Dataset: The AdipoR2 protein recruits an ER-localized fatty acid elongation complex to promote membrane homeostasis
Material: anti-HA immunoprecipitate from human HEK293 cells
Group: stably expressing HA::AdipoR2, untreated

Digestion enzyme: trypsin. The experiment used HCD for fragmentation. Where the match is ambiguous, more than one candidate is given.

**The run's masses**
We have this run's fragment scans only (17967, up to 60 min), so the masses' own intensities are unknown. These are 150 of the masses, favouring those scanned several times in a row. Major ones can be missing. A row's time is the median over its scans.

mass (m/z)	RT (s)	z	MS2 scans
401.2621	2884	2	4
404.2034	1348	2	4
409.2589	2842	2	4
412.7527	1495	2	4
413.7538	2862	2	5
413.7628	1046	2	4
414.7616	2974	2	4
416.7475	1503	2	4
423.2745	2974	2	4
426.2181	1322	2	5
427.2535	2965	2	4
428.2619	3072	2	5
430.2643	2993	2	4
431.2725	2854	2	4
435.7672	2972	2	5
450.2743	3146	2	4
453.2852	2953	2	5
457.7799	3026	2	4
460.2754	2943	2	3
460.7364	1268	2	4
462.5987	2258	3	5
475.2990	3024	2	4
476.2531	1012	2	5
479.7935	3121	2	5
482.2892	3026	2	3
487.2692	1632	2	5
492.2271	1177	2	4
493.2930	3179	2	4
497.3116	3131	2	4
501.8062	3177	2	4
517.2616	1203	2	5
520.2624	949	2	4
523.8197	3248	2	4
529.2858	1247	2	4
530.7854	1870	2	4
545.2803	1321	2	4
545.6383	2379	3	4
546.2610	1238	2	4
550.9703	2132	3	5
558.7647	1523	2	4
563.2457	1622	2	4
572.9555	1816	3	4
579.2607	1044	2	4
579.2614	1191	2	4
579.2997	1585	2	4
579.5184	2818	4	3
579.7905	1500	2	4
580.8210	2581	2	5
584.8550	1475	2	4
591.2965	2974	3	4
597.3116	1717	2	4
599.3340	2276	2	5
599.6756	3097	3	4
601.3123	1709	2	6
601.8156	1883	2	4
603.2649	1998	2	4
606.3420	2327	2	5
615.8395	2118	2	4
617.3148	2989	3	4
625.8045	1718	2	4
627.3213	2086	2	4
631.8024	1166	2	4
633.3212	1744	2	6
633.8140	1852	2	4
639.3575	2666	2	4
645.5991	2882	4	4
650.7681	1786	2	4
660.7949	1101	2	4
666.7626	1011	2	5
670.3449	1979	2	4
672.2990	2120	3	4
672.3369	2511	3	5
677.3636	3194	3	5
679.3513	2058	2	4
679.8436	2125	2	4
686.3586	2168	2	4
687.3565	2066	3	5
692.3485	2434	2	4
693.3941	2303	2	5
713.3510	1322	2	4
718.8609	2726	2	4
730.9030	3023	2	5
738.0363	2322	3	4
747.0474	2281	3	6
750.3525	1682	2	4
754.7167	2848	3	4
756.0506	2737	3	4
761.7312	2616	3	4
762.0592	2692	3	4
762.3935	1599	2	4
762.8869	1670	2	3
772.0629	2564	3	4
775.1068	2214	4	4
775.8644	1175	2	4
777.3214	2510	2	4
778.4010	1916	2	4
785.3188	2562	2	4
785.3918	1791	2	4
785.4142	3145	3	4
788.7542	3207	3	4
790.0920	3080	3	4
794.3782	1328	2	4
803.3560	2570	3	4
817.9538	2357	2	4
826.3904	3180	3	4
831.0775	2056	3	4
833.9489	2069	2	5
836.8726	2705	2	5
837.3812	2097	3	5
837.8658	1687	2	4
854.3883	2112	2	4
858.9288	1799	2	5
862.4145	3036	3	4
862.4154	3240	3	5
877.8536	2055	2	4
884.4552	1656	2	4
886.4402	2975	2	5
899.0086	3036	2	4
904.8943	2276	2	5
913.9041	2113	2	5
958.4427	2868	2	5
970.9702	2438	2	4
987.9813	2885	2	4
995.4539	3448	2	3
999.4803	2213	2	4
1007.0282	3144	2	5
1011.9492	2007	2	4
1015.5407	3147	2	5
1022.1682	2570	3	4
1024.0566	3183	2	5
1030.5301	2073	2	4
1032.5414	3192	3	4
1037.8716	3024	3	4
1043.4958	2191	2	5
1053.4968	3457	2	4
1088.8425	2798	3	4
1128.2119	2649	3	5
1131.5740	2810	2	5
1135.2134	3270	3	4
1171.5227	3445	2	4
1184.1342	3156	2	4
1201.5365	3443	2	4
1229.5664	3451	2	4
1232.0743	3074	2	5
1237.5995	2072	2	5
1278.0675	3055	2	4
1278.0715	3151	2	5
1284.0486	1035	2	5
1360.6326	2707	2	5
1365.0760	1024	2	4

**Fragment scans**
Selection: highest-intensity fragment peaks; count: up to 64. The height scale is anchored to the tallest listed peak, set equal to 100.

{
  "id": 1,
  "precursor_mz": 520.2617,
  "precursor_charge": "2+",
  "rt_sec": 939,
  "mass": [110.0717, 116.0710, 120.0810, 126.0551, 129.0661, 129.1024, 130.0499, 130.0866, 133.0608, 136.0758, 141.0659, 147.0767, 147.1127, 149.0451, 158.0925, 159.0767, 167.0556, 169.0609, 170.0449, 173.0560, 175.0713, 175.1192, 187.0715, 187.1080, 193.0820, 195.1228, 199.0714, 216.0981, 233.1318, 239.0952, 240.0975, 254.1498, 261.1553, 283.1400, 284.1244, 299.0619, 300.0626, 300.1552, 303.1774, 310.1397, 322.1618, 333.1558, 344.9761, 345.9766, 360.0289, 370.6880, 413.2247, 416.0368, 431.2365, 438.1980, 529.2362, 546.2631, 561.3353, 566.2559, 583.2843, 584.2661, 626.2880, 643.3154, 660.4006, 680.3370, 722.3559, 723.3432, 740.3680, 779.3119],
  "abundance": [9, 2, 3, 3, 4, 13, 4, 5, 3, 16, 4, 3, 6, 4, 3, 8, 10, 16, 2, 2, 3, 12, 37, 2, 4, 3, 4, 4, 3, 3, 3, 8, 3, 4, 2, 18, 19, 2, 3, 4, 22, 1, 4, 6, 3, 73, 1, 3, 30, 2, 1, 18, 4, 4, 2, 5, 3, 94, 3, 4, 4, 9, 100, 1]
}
Fragment ions: 158.09: y1-NH3; 159.08: a2; 169.06: b2-H2O; 175.12: y1; 187.07: b2; 300.16: b3; 303.18: y2; 310.14: int PPD; 322.16: y5(2+); 370.69: y6(2+); 413.22: y3-H2O; 431.24: y3; 438.20: int PPDQ; 529.24: y4-NH3; 546.26: y4; 566.26: int PPDQQ; 626.29: y5-NH3; 643.32: y5; 722.36: y6-H2O; 723.34: y6-NH3; 740.37: y6
Candidate: EGIPPDQQR
Assignment confidence: 99%
Runners-up: none
From: Ubiquitin-ribosomal protein eL40 fusion protein (UBA52, P62987) (or a close relative)

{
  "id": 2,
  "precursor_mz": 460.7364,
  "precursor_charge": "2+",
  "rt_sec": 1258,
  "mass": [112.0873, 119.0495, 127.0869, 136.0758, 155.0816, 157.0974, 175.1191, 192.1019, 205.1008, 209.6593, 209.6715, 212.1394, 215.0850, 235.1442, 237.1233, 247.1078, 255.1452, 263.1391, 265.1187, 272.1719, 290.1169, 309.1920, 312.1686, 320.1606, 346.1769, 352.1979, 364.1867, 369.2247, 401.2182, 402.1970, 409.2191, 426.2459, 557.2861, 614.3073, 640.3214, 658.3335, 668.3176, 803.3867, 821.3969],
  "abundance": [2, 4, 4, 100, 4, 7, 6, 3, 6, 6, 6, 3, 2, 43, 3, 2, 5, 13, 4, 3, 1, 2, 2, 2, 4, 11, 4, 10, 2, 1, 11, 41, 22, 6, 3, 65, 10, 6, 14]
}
Fragment ions: 112.09: imm R-NH3; 127.09: int GP-CO; 136.08: imm Y; 155.08: int GP; 175.12: y1; 235.14: a2; 237.12: int YT-CO; 247.11: int YT-H2O; 255.15: y2-NH3; 263.14: b2; 265.12: int YT; 272.17: y2; 290.12: int TMG; 346.18: b3-H2O; 352.20: y3-NH3; 364.19: b3; 369.22: y3; 402.20: y7-H2O(2+); 409.22: y4-NH3; 426.25: y4; 557.29: y5; 640.32: y6-H2O; 658.33: y6; 803.39: y7-H2O; 821.40: y7
Candidate: VYTMGPPR
Assignment confidence: 99%
Runners-up: none

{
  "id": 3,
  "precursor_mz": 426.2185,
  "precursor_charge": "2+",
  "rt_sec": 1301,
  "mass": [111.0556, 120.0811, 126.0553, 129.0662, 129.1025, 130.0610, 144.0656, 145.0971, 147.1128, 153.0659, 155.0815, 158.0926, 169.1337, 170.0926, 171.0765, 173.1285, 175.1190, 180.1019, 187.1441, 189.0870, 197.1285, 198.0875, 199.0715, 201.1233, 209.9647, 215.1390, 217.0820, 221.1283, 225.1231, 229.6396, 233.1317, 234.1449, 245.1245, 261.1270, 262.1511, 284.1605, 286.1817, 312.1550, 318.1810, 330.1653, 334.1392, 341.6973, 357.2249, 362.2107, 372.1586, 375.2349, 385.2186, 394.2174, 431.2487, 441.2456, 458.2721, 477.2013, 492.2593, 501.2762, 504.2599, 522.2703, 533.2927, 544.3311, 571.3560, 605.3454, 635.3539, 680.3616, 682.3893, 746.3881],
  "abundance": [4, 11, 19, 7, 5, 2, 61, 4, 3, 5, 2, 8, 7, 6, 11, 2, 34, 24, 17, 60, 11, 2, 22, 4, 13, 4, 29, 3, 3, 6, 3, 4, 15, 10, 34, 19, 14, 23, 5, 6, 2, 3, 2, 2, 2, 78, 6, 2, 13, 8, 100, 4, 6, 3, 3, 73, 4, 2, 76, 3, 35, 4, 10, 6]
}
Fragment ions: 158.09: y1-NH3; 173.13: int IS-CO; 175.12: y1; 187.14: int TL-CO; 189.09: a2; 197.13: int TL-H2O; 199.07: b2-H2O; 201.12: int IS; 215.14: int TL; 217.08: b2; 233.13: int LM(+15.99)-CO; 245.12: y2-NH3; 261.13: int LM(+15.99); 262.15: y2; 286.18: y5-CH4SO(2+); 312.16: b3-H2O; 318.18: y5(2+); 330.17: b3; 357.22: y3-H2O; 375.23: y3; 394.22: precursor-CH4SO(2+); 458.27: y4-CH4SO; 477.20: b4; 504.26: y4-H2O; 522.27: y4; 571.36: y5-CH4SO; 635.35: y5
Candidate: DTLM(+15.99)ISR
Assignment confidence: 99%
Runners-up: none

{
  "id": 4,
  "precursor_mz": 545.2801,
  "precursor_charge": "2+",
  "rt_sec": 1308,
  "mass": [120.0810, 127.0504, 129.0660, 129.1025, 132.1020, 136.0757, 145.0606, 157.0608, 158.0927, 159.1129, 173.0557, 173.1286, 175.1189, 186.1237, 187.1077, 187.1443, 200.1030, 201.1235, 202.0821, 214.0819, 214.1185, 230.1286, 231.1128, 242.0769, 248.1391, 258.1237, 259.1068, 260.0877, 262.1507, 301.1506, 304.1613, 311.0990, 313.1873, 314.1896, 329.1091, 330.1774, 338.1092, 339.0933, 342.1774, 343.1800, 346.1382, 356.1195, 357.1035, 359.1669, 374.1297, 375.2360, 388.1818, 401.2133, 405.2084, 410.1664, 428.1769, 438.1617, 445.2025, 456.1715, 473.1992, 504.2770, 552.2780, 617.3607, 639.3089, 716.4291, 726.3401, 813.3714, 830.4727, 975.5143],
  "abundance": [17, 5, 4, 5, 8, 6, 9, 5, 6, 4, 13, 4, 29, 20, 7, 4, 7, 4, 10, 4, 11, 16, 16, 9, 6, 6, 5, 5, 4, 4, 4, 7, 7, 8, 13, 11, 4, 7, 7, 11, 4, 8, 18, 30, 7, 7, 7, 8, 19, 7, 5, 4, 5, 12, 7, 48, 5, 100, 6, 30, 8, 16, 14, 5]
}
Fragment ions: 145.06: a2; 158.09: y1-NH3; 173.06: b2; 173.13: int VT-CO; 175.12: y1; 186.12: int NV-CO; 201.12: int VT; 202.08: int SN; 214.12: int NV; 242.08: b3-H2O; 260.09: b3; 301.15: int SNV; 304.16: y2; 346.14: a4; 356.12: b4-H2O; 357.10: b4-NH3; 374.13: b4; 388.18: y3-NH3; 405.21: y3; 445.20: a5; 456.17: b5-NH3; 473.20: b5; 504.28: y4; 617.36: y5; 716.43: y6; 830.47: y7
Candidate: DGSNVIVTER
Assignment confidence: 99%
Runners-up: none
From: Desmoglein-1 (DSG1, Q02413), a common contaminant

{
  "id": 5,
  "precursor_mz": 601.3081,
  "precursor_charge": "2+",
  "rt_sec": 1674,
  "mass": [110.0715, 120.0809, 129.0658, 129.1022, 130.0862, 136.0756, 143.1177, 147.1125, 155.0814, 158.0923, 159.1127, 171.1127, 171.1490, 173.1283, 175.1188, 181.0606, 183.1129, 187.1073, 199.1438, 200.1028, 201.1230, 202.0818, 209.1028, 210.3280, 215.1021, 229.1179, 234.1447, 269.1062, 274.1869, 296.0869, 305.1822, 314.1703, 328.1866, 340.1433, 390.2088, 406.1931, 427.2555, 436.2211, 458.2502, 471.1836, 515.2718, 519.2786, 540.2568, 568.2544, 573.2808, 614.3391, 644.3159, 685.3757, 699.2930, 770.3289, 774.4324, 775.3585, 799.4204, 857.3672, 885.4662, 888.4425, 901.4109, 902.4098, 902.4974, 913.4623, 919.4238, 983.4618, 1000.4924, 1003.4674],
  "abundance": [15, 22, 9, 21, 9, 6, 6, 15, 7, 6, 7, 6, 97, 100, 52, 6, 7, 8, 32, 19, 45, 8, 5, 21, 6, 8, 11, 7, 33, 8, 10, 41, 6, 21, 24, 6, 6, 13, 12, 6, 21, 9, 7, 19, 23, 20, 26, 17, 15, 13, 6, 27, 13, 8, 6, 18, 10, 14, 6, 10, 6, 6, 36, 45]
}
Fragment ions: 110.07: imm H; 129.10: y1-H2O; 130.09: y1-NH3; 147.11: y1; 171.15: a2; 199.14: b2; 234.14: y2; 305.18: y3; 314.17: b3; 328.19: int VDL; 340.14: int MAH; 427.26: b4; 436.22: y4; 471.18: int MAHM; 573.28: y5; 644.32: y6; 775.36: y7; 888.44: y8; 1003.47: y9
Candidate: VVDLMAHMASK
Assignment confidence: 99%
Runners-up: none
From: Glyceraldehyde-3-phosphate dehydrogenase (GAPDH, P04406)

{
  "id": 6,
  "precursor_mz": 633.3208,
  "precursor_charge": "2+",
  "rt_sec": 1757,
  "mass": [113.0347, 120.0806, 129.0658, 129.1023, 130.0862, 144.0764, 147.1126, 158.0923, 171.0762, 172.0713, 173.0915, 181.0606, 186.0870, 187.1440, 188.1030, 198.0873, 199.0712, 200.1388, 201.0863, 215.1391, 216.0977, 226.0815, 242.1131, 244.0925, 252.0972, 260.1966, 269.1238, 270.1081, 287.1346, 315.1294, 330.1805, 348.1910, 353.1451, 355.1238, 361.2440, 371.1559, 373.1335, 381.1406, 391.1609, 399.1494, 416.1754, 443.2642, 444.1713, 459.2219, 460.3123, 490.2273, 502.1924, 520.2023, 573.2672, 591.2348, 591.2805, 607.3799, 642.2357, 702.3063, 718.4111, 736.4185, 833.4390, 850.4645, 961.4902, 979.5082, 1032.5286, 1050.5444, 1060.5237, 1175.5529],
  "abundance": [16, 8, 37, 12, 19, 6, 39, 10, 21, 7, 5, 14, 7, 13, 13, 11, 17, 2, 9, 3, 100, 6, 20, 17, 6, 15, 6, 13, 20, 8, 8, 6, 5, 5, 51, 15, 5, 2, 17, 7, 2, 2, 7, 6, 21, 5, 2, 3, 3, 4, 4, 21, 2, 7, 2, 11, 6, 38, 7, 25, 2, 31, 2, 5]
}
Fragment ions: 120.08: imm F; 129.10: y1-H2O; 130.09: y1-NH3; 147.11: y1; 158.09: int NA-CO; 173.09: int AE-CO; 186.09: int NA; 187.14: int TI-CO; 188.10: a2; 198.09: b2-H2O; 199.07: b2-NH3; 201.09: int AE; 215.14: int TI; 216.10: b2; 226.08: int EN-H2O; 244.09: int EN; 260.20: y2; 269.12: b3-H2O; 270.11: b3-NH3; 287.13: b3; 315.13: int NAE; 330.18: int FVT-H2O; 348.19: int FVT; 355.12: int ENE-H2O; 361.24: y3; 373.13: int ENE; 391.16: int NEF; 399.15: b4-NH3; 416.18: b4; 444.17: int AENE; 460.31: y4; 490.23: int NEFV; 520.20: int ENEF; 607.38: y5; 642.24: b6-NH3; 718.41: y6-H2O; 736.42: y6; 833.44: y7-NH3; 850.46: y7; 961.49: y8-H2O; 979.51: y8; 1032.53: y9-H2O; 1050.54: y9
Candidate: TNAENEFVTIK
Assignment confidence: 99%
Runners-up: none
From: Keratin, type II cytoskeletal 1 (KRT1, P04264) (or a close relative), a common contaminant

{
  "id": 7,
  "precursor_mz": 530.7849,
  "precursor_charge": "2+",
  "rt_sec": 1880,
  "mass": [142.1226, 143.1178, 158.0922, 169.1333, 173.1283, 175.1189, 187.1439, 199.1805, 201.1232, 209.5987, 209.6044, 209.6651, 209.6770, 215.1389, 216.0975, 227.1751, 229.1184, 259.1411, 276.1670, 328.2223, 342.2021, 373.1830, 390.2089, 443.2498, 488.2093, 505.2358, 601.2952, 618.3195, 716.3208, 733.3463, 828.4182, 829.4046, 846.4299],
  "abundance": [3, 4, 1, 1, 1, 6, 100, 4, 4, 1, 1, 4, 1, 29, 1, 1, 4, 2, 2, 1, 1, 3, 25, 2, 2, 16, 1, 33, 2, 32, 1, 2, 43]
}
Fragment ions: 158.09: y1-NH3; 175.12: y1; 187.14: a2; 199.18: int LL-CO; 201.12: int LD-CO; 215.14: b2; 216.10: int NT; 227.18: int LL; 229.12: int LD; 259.14: y2-NH3; 276.17: y2; 328.22: b3; 342.20: int LLD; 373.18: y3-NH3; 390.21: y3; 443.25: b4; 488.21: y4-NH3; 505.24: y4; 601.30: y5-NH3; 618.32: y5; 716.32: y6-NH3; 733.35: y6; 828.42: y7-H2O; 829.40: y7-NH3; 846.43: y7
Candidate: TLLDIDNTR
Assignment confidence: 99%
Runners-up: none
From: Keratin, type I cytoskeletal 9 (KRT9, P35527) (or a close relative), a common contaminant

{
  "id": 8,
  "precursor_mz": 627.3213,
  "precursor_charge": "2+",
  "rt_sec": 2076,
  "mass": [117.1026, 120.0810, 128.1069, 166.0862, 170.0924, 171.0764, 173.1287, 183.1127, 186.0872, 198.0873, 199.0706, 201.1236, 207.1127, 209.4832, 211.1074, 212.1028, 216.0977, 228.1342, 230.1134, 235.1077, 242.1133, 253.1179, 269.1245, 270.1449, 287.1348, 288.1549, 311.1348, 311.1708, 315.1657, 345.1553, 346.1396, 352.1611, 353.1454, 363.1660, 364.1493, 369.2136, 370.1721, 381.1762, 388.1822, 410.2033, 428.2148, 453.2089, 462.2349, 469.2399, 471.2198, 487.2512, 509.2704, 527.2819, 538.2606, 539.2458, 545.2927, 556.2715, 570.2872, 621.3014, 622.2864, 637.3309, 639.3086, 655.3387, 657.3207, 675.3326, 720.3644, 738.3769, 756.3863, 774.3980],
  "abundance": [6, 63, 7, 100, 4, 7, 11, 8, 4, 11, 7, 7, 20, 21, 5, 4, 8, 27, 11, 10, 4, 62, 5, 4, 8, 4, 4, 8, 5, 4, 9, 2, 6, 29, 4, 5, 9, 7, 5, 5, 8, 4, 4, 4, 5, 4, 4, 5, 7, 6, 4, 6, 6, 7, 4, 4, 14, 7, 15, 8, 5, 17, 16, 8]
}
Fragment ions: 120.08: imm F; 166.09: y1; 173.13: a2; 183.11: b2-H2O; 186.09: int QG; 198.09: int QS-H2O; 201.12: b2; 212.10: int TQ-H2O; 216.10: int QS; 228.13: int VQ; 230.11: int TQ; 235.11: y2-H2O; 253.12: y2; 269.12: int TQG-H2O; 270.14: int TSV-H2O; 287.13: int TQG; 288.15: int TSV; 311.17: b3-H2O; 315.17: int VQS; 363.17: y3-H2O; 364.15: y3-NH3; 381.18: y3; 388.18: int TQGT; 462.23: y4-H2O; 469.24: b5-H2O; 487.25: b5; 570.29: b6-H2O; 657.32: b7-H2O; 675.33: b7; 756.39: b8-H2O; 774.40: b8
Candidate: VTQGTTSVVQSF
Assignment confidence: 99%
Runners-up: none

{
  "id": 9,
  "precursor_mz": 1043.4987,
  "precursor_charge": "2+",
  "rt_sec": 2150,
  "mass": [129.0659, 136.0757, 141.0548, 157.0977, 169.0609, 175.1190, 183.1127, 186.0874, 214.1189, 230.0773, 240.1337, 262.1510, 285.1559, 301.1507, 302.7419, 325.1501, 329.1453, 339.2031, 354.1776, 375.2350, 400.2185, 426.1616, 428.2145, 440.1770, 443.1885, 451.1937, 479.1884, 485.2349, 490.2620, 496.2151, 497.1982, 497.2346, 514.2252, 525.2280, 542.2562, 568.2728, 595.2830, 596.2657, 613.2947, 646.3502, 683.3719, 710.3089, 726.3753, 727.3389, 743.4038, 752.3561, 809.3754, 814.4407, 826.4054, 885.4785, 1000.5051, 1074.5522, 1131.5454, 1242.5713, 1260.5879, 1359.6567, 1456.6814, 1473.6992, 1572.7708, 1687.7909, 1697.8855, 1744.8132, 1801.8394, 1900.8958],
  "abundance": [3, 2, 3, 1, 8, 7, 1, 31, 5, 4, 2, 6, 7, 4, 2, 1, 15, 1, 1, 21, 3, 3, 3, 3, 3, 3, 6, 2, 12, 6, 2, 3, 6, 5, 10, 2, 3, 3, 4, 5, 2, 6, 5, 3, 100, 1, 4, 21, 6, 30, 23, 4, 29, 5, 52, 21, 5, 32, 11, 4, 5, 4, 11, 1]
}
Fragment ions: 157.10: int VG; 169.06: b2-NH3; 175.12: y1; 186.09: b2; 214.12: int VN; 230.08: int GGD; 240.13: int AAP; 262.15: y2; 285.16: b3; 325.15: b4-NH3; 329.15: int DVN; 375.24: y3; 428.21: int DVNV; 490.26: y4; 496.22: b6-H2O; 497.20: b6-NH3; 514.23: b6; 595.28: b7-H2O; 596.27: b7-NH3; 613.29: b7; 646.35: y6; 710.31: b8-NH3; 726.38: y7-NH3; 727.34: b8; 743.40: y7; 809.38: b9-NH3; 814.44: y8; 826.41: b9; 885.48: y9; 1000.51: y10; 1131.55: y11; 1242.57: y12-H2O; 1260.59: y12; 1359.66: y13; 1456.68: y14-NH3; 1473.70: y14; 1572.77: y15; 1687.79: y16; 1744.81: y17; 1801.84: y18; 1900.90: y19
Candidate: GQVGGDVNVEMDAAPGVDLSR
Assignment confidence: 99%
Runners-up: none
From: Keratin, type I cytoskeletal 14 (KRT14, P02533) (or a close relative), a common contaminant

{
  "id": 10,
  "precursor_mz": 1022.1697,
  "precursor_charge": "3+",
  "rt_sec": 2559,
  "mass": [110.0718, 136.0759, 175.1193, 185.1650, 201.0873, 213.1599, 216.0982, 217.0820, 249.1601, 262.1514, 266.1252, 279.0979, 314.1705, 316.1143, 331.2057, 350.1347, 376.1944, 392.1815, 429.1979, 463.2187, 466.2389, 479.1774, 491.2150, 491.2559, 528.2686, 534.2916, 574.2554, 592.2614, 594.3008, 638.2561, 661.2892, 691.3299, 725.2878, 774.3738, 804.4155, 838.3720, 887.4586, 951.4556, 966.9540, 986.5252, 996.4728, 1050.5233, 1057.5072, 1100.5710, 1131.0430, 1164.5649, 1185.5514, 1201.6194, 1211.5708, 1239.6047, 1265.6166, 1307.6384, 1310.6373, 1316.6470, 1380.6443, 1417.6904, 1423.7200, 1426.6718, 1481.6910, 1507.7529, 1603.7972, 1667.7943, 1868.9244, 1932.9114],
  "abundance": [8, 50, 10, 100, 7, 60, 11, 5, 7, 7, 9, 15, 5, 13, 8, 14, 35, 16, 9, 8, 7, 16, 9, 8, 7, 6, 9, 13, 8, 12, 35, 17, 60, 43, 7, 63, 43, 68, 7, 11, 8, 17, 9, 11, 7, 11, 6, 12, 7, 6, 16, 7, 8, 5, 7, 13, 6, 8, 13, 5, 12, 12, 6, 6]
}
Fragment ions: 110.07: imm H; 136.08: imm Y; 175.12: y1; 185.17: a2; 201.09: int AE; 213.16: b2; 216.10: int SQ; 217.08: int TD; 262.15: y2; 266.13: int HQ; 279.10: int YD; 314.17: int AEI; 316.11: int DAE; 350.13: int YDA; 376.19: y3; 392.18: int LYD; 429.20: int DAEI; 463.22: int LYDA; 466.24: int SQIH; 479.18: int YDAE; 574.26: y5-CH4SO; 638.26: y5; 661.29: y6-CH4SO; 691.33: b6; 725.29: y6; 774.37: y7-CH4SO; 804.42: b7; 838.37: y7; 887.46: y8-CH4SO; 951.46: y8; 966.95: y17(2+); 986.53: y9-CH4SO; 1050.52: y9; 1100.57: y10-CH4SO; 1131.04: y20(2+); 1164.56: y10; 1201.62: y11-CH4SO; 1265.62: y11; 1316.65: y12-CH4SO; 1380.64: y12; 1417.69: y13-CH4SO; 1426.67: y25(2+); 1481.69: y13; 1603.80: y15-CH4SO; 1667.79: y15; 1932.91: y17
Candidate: VLYDAEISQIHQSVTDTNVILSM(+15.99)DNSR
Assignment confidence: 99%
Runners-up: none
From: Keratin, type II cytoskeletal 2 epidermal (KRT2, P35908) (or a close relative), a common contaminant

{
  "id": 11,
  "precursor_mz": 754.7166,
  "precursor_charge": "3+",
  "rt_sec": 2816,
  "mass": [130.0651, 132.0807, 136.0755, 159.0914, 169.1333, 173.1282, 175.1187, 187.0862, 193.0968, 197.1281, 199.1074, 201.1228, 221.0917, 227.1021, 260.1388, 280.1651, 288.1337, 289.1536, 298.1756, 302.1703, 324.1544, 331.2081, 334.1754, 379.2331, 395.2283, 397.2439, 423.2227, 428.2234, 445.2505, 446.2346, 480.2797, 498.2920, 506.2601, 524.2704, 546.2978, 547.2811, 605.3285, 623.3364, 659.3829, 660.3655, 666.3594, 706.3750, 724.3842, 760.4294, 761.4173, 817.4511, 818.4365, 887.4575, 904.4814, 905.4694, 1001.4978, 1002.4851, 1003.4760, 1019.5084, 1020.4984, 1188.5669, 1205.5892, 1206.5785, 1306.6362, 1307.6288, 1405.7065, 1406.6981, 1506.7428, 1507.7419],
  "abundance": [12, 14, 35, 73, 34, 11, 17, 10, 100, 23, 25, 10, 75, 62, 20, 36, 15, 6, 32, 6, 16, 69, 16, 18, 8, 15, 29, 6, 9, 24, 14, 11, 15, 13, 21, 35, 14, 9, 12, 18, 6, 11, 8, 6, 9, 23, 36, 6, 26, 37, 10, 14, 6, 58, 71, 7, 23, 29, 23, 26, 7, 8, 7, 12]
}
Fragment ions: 136.08: imm Y; 159.09: imm W; 169.13: int PV-CO; 173.13: int VT-CO; 175.12: y1; 193.10: a2; 197.13: int PV; 199.11: int PE-CO; 201.12: int VT; 221.09: b2; 227.10: int PE; 260.14: int TW-CO; 280.17: int PVT-H2O; 288.13: int TW; 298.18: int PVT; 302.17: int TVT; 324.15: int PEP; 331.21: y3; 334.18: b3; 397.24: int PVTV; 423.22: int PEPV; 428.22: y4-H2O; 446.23: y4; 498.29: int PVTVT; 524.27: int PEPVT; 547.28: y5; 623.34: int PEPVTV; 660.37: y6; 761.42: y7; 818.44: y8; 887.46: y9-H2O; 905.47: y9; 1001.50: y10-H2O; 1002.49: y10-NH3; 1019.51: y10; 1188.57: y11-NH3; 1205.59: y11; 1306.64: y12; 1307.63: y12 M+1; 1405.71: y13; 1406.70: y13 M+1; 1506.74: y14; 1507.74: y14 M+1
Candidate: GYLPEPVTVTWNSGTLTN(+0.98)GVR
Assignment confidence: 95%
Runners-up: none

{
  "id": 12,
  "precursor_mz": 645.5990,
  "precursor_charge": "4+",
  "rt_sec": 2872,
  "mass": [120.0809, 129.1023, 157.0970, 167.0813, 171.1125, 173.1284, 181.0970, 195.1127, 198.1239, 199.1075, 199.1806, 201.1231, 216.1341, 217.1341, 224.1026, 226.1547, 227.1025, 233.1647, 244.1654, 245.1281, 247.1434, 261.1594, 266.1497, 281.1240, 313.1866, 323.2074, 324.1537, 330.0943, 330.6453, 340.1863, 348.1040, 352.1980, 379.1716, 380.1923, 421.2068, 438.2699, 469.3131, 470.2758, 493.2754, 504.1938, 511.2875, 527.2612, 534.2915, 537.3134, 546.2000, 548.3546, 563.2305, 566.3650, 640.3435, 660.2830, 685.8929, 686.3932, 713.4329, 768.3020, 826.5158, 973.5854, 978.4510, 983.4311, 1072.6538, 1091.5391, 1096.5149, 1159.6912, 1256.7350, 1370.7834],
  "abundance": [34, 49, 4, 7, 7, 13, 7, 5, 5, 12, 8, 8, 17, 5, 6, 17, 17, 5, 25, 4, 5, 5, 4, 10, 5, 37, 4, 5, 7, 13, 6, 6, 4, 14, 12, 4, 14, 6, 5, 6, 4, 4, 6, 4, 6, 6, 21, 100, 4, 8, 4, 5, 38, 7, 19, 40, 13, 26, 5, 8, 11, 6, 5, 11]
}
Fragment ions: 120.08: imm F; 129.10: y1-H2O; 157.10: b3(2+); 171.11: int LG; 195.11: int PP; 198.12: b2-H2O; 199.11: b2-NH3; 216.13: b2; 217.13: int FP-CO; 226.15: y2-H2O; 227.10: int PE; 233.16: int FI-CO; 244.17: y2; 245.13: int FP; 247.14: int VF; 261.16: int FI; 313.19: b3; 323.21: int PPK; 324.15: int PPE; 330.09: int PTC(+45.99)-H2O; 330.65: b6(2+); 340.19: int PEL; 348.10: int PTC(+45.99); 379.17: b7(2+); 421.21: int PPPE; 469.31: y4; 470.28: int FPPK; 534.29: int PPPEL; 546.20: b5-NH3; 563.23: b5; 566.37: y5; 660.28: b6; 685.89: y13(2+); 686.39: y13(2+) M+1; 713.43: y6; 826.52: y7; 973.59: y8; 983.43: b9; 1072.65: y9; 1096.51: b10; 1159.69: y10; 1256.74: y11; 1370.78: y13
Candidate: SKPTC(+45.99)PPPELLGGPSVFIFPPKPK
Assignment confidence: 99%
Runners-up: none

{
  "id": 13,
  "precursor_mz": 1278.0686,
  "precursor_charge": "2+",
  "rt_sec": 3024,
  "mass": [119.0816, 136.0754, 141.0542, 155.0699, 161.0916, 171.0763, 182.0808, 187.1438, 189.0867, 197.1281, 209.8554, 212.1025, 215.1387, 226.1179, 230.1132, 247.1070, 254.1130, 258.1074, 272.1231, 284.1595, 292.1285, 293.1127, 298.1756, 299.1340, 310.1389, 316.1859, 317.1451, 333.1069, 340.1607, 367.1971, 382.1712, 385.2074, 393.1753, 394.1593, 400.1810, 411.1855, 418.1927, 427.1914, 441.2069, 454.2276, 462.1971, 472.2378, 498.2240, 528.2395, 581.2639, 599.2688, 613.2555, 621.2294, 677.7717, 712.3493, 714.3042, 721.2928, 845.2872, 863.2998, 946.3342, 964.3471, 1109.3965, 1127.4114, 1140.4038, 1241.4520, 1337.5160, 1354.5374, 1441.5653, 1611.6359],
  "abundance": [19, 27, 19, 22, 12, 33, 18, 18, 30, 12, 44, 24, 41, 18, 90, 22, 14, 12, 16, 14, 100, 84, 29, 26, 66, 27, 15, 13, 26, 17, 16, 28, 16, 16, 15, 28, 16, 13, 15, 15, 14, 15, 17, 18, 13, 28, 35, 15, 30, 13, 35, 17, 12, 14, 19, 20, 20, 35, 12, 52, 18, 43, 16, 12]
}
Fragment ions: 136.08: imm Y; 161.09: int ST-CO; 171.08: int ST-H2O; 182.08: y1; 187.14: int TL-CO; 189.09: int ST; 197.13: int TL-H2O; 212.10: int TQ-H2O; 215.14: int TL; 226.12: int PQ; 230.11: int TQ; 292.13: y2-H2O; 293.11: y2-NH3; 298.18: int TLT-H2O; 299.13: int STQ-H2O; 310.14: y2; 316.19: int TLT; 317.15: int STQ; 340.16: int PQN; 393.18: y3-H2O; 394.16: y3-NH3; 411.19: y3; 418.19: int TSTQ; 427.19: int PQNS; 441.21: b4; 528.24: b5; 581.26: b6-H2O; 613.26: int PQNSAD; 712.35: y6; 714.30: b7; 845.29: b8-H2O; 863.30: b8; 946.33: b9-H2O; 964.35: b9; 1109.40: b10-H2O; 1127.41: b10; 1241.45: b11; 1337.52: b12-NH3; 1354.54: b12; 1441.57: b13; 1611.64: b15-H2O
Candidate: TPQNSADC(+45.99)TYNLSSTLTLTSTQY
Assignment confidence: 98%
Runners-up: none

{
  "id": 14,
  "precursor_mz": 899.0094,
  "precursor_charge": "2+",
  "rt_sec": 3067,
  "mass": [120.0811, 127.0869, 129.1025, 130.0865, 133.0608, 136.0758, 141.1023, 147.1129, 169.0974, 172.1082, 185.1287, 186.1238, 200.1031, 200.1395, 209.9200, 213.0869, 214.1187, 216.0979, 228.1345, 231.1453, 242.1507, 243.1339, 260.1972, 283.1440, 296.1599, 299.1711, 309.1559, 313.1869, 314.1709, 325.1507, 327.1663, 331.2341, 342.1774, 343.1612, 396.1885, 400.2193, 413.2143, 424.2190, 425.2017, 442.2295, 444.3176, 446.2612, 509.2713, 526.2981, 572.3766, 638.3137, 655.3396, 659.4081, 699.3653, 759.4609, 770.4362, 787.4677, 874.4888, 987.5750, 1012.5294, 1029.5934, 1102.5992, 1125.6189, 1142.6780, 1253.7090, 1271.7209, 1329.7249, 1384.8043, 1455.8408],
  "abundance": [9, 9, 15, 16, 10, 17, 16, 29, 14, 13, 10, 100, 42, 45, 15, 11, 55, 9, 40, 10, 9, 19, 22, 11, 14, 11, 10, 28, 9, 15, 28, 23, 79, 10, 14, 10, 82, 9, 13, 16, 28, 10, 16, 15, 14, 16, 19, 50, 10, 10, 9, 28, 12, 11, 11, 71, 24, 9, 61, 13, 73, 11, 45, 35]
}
Fragment ions: 129.10: y1-H2O; 130.09: y1-NH3; 147.11: y1; 172.11: int QA-CO; 185.13: int AL; 186.12: a2; 200.10: int QA; 200.14: int VQ-CO; 214.12: b2; 216.10: int QS; 228.13: int VQ; 242.15: int LQ; 243.13: int LE; 260.20: y2; 296.16: int ALE-H2O; 299.17: int VQA; 313.19: int QAL; 314.17: int ALE; 325.15: b3-NH3; 331.23: y3; 342.18: b3; 396.19: b4-NH3; 400.22: int SQLA; 413.21: b4; 442.23: int QALE; 444.32: y4; 509.27: b5-NH3; 526.30: b5; 572.38: y5; 638.31: b6-NH3; 655.34: b6; 659.41: y6; 770.44: y7-NH3; 787.47: y7; 1029.59: y9; 1142.68: y10; 1253.71: y11-H2O; 1271.72: y11; 1384.80: y12; 1455.84: y13
Candidate: NVQALEIELQSQLALK
Assignment confidence: 99%
Runners-up: none
From: Keratin, type I cytoskeletal 10 (KRT10, P13645) (or a close relative), a common contaminant

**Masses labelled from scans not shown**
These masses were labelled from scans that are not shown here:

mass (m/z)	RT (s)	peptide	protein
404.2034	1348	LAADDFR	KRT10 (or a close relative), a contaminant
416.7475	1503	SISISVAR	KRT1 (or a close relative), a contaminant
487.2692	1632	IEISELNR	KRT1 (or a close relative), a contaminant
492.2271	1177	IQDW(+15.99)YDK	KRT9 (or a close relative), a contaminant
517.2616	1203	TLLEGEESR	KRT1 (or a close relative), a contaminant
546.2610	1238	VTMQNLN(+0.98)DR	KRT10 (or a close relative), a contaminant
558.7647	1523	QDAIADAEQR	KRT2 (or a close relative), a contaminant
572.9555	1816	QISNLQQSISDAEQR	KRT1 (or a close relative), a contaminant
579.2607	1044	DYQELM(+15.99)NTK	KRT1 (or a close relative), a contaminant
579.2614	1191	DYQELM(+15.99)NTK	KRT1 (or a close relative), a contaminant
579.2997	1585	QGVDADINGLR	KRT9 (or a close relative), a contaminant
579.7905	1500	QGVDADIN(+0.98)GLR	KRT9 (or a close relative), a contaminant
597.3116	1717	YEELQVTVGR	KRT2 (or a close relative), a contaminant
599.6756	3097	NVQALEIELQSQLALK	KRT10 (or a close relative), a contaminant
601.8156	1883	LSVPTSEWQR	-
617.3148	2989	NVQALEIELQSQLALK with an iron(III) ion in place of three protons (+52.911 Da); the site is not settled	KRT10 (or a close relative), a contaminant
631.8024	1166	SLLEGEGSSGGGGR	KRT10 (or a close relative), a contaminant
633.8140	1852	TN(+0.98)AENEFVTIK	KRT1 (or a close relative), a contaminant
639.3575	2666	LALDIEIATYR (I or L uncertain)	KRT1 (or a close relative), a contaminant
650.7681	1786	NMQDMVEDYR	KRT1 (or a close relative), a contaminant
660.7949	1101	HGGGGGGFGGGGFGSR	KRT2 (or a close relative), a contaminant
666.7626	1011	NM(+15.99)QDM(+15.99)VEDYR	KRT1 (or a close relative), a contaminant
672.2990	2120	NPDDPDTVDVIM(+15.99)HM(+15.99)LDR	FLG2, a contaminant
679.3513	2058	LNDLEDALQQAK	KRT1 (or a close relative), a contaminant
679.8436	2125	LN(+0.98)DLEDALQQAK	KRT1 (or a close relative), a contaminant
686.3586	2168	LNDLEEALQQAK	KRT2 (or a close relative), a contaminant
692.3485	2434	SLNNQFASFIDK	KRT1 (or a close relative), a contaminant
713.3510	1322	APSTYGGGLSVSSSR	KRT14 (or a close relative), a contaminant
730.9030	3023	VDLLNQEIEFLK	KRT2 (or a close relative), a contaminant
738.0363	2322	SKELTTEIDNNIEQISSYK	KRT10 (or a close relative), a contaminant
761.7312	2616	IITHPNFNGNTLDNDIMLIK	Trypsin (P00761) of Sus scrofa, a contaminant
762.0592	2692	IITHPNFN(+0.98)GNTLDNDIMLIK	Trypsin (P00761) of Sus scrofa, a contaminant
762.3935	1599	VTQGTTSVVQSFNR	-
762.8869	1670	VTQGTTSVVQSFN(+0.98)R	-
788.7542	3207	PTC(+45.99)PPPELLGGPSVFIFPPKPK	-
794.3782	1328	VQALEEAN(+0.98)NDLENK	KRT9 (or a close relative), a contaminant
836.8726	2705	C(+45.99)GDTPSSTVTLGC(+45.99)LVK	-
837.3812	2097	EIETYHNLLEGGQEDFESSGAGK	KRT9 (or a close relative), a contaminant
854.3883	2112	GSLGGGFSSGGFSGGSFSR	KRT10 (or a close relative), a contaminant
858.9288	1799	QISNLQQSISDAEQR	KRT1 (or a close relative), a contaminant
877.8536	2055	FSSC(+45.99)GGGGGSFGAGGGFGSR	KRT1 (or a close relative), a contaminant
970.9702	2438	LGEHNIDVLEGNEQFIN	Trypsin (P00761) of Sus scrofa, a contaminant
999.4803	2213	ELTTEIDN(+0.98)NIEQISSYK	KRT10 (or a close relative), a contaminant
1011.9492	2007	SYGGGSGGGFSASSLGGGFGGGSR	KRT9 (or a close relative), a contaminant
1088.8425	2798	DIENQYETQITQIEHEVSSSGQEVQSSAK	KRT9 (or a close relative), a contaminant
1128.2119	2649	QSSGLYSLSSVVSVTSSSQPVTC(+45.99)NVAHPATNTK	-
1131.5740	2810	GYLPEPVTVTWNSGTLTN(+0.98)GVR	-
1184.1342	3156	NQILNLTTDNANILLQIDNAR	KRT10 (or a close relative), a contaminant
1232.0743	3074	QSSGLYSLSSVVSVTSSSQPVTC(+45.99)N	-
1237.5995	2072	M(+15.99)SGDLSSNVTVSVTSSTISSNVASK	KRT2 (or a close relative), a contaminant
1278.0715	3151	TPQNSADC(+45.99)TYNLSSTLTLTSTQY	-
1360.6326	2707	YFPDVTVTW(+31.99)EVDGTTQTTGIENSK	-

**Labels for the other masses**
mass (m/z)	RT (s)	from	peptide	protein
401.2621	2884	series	probably an ethoxylated polymer, in a series 44.026 Da apart in neutral mass	-
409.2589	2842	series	probably an ethoxylated polymer, in a series 44.026 Da apart in neutral mass	-
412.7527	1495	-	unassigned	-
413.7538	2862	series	probably an ethoxylated polymer, in a series 44.026 Da apart in neutral mass	-
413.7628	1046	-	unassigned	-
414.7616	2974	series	probably an ethoxylated polymer, in a series 44.026 Da apart in neutral mass	-
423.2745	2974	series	probably an ethoxylated polymer, in a series 44.026 Da apart in neutral mass	-
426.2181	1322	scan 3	DTLM(+15.99)ISR	-
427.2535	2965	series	probably an ethoxylated polymer, in a series 44.026 Da apart in neutral mass	-
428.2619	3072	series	probably an ethoxylated polymer, in a series 44.026 Da apart in neutral mass	-
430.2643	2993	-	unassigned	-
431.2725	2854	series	probably an ethoxylated polymer, in a series 44.026 Da apart in neutral mass	-
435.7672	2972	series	probably an ethoxylated polymer, in a series 44.026 Da apart in neutral mass	-
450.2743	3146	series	probably an ethoxylated polymer, in a series 44.026 Da apart in neutral mass	-
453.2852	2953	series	probably an ethoxylated polymer, in a series 44.026 Da apart in neutral mass	-
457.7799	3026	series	probably an ethoxylated polymer, in a series 44.026 Da apart in neutral mass	-
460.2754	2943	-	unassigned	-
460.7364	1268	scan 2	VYTMGPPR	-
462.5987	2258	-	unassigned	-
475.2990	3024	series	probably an ethoxylated polymer, in a series 44.026 Da apart in neutral mass	-
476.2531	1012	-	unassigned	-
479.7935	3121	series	probably an ethoxylated polymer, in a series 44.026 Da apart in neutral mass	-
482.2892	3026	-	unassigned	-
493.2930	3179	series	probably an ethoxylated polymer, in a series 44.026 Da apart in neutral mass	-
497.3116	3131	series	probably an ethoxylated polymer, in a series 44.026 Da apart in neutral mass	-
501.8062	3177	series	probably an ethoxylated polymer, in a series 44.026 Da apart in neutral mass	-
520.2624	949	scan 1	EGIPPDQQR	UBA52 (or a close relative)
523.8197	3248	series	probably an ethoxylated polymer, in a series 44.026 Da apart in neutral mass	-
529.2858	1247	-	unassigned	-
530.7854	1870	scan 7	TLLDIDNTR	KRT9 (or a close relative), a contaminant
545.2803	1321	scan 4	DGSNVIVTER	DSG1, a contaminant
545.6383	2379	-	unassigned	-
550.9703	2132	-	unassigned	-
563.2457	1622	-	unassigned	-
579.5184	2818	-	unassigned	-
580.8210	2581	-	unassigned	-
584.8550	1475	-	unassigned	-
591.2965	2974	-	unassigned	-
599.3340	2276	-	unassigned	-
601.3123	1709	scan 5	VVDLMAHMASK	GAPDH
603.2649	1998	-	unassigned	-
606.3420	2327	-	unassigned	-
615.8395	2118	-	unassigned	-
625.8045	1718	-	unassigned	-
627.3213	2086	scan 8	VTQGTTSVVQSF	-
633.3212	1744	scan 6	TNAENEFVTIK	KRT1 (or a close relative), a contaminant
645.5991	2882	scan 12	SKPTC(+45.99)PPPELLGGPSVFIFPPKPK	-
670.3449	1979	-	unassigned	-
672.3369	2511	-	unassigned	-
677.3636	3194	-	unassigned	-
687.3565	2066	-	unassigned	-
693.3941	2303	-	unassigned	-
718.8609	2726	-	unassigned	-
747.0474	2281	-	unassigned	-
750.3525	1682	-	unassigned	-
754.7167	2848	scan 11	GYLPEPVTVTWNSGTLTN(+0.98)GVR	-
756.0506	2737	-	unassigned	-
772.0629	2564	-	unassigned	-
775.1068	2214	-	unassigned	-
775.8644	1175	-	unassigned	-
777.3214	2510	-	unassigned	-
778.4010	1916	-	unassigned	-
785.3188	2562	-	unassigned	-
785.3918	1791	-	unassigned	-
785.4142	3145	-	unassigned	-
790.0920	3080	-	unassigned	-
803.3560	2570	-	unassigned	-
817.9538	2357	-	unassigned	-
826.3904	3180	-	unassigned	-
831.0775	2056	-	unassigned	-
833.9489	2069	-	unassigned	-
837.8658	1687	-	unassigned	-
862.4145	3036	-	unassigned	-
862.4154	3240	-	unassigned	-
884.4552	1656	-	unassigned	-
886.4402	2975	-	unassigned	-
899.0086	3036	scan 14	NVQALEIELQSQLALK	KRT10 (or a close relative), a contaminant
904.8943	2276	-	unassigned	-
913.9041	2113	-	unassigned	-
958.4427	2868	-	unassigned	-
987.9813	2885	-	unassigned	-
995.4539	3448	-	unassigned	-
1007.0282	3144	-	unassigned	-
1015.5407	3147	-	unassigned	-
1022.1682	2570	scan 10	VLYDAEISQIHQSVTDTNVILSM(+15.99)DNSR	KRT2 (or a close relative), a contaminant
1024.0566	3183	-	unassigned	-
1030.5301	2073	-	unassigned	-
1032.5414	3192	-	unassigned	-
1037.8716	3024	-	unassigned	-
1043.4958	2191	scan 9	GQVGGDVNVEMDAAPGVDLSR	KRT14 (or a close relative), a contaminant
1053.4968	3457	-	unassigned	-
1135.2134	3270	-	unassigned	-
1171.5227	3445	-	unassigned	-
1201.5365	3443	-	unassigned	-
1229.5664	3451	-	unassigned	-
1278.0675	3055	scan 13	TPQNSADC(+45.99)TYNLSSTLTLTSTQY	-
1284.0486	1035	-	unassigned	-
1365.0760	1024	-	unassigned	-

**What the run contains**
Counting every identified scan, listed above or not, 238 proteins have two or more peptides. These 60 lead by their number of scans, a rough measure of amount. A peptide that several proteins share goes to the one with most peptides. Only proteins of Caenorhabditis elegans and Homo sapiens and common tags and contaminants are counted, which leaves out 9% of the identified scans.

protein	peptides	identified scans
Keratin, type II cytoskeletal 1 (KRT1, P04264), a common contaminant	115	399
Keratin, type I cytoskeletal 9 (KRT9, P35527), a common contaminant	95	347
Keratin, type II cytoskeletal 2 epidermal (KRT2, P35908), a common contaminant	90	335
Keratin, type I cytoskeletal 10 (KRT10, P13645), a common contaminant	95	334
Desmoplakin (DSP, P15924)	129	183
Trypsin (P00761, Sus scrofa), a common contaminant	33	143
Keratin, type I cytoskeletal 14 (KRT14, P02533), a common contaminant	44	127
Albumin (ALB, P02769, Bos taurus), a common contaminant	46	96
Heat shock 70 kDa protein 1A (HSPA1A, P0DMV8)	40	96
Keratin, type II cytoskeletal 5 (KRT5, P13647), a common contaminant	38	91
Keratin, type II cytoskeletal 6A (KRT6A, P02538), a common contaminant	29	71
Keratin, type I cytoskeletal 16 (KRT16, P08779), a common contaminant	29	69
Stress-70 protein, mitochondrial (HSPA9, P38646)	36	61
Myosin-7 (MYH7, P12883)	52	57
Desmoglein-1 (DSG1, Q02413), a common contaminant	31	57
Junction plakoglobin (JUP, P14923)	32	54
Heat shock cognate 71 kDa protein (HSPA8, P11142)	27	46
Keratin, type I cuticular Ha3-II (KRT33B, Q14525), a common contaminant	22	46
Leucine-rich repeat-containing protein 15 (LRRC15, Q8TF66)	20	46
Endoplasmic reticulum chaperone BiP (HSPA5, P11021)	30	45
Breast cancer anti-estrogen resistance protein 1 (BCAR1, P56945)	29	42
Hornerin (HRNR, Q86YZ3), a common contaminant	22	42
Keratin, type I cytoskeletal 17 (KRT17, Q04695), a common contaminant	16	37
Filaggrin-2 (FLG2, Q5D862), a common contaminant	21	34
Keratin, type II cuticular Hb5 (KRT85, P78386), a common contaminant	24	33
Albumin (ALB, P02768)	24	33
Protein-glutamine gamma-glutamyltransferase E (TGM3, Q08188)	24	31
Immunoglobulin G-binding protein A (spa, P38507, Staphylococcus aureus), a common contaminant	17	30
Desmocollin-1 (DSC1, Q08554), a common contaminant	22	26
Keratin, type II cytoskeletal 1b (KRT77, Q7Z794), a common contaminant	20	25
Actin, cytoplasmic 2 (ACTG1, P63261)	15	25
Protein S100-A9 (S100A9, P06702)	7	24
Plakophilin-1 (PKP1, Q13835)	18	22
Keratin, type II cytoskeletal 78 (KRT78, Q8N1N4), a common contaminant	17	22
Serpin B3 (SERPINB3, P29508)	15	22
Annexin A2 (ANXA2, P07355)	17	20
Glyceraldehyde-3-phosphate dehydrogenase (GAPDH, P04406)	11	19
Keratin, type II cytoskeletal 80 (KRT80, Q6KB66), a common contaminant	16	18
Caspase-14 (CASP14, P31944), a common contaminant	12	18
Keratin, type I cuticular Ha4 (KRT34, O76011), a common contaminant	11	18
Cathepsin D (CTSD, P07339)	12	16
Keratin, type I cuticular Ha1 (KRT31, Q15323), a common contaminant	10	16
Keratin, type II cuticular Hb4 (KRT84, Q9NSB2), a common contaminant	14	15
Keratin, type II cuticular Hb6 (KRT86, O43790) (or a close relative), a common contaminant	10	15
Adiponectin receptor protein 2 (ADIPOR2, Q86V24)	6	15
Lactotransferrin (LTF, P02788)	13	14
Alpha-enolase (ENO1, P06733)	13	14
Serpin B12 (SERPINB12, Q96P63)	10	14
14-3-3 protein sigma (SFN, P31947)	9	14
Zinc-alpha-2-glycoprotein (AZGP1, P25311)	9	14
Protein S100-A7 (S100A7, P31151)	8	14
Arginase-1 (ARG1, P05089)	12	13
Protein-glutamine gamma-glutamyltransferase K (TGM1, P22735)	12	13
Catalase (CAT, P04040)	11	13
Tubulin alpha-1B chain (TUBA1B, P68363) (or a close relative)	10	12
Suprabasin (SBSN, Q6UWP8)	8	12
Cystatin-A (CSTA, P01040)	10	11
Filaggrin (FLG, P20930), a common contaminant	8	11
Ubiquitin-ribosomal protein eL40 fusion protein (UBA52, P62987) (or a close relative)	4	11
Four and a half LIM domains protein 2 (FHL2, Q14192)	10	10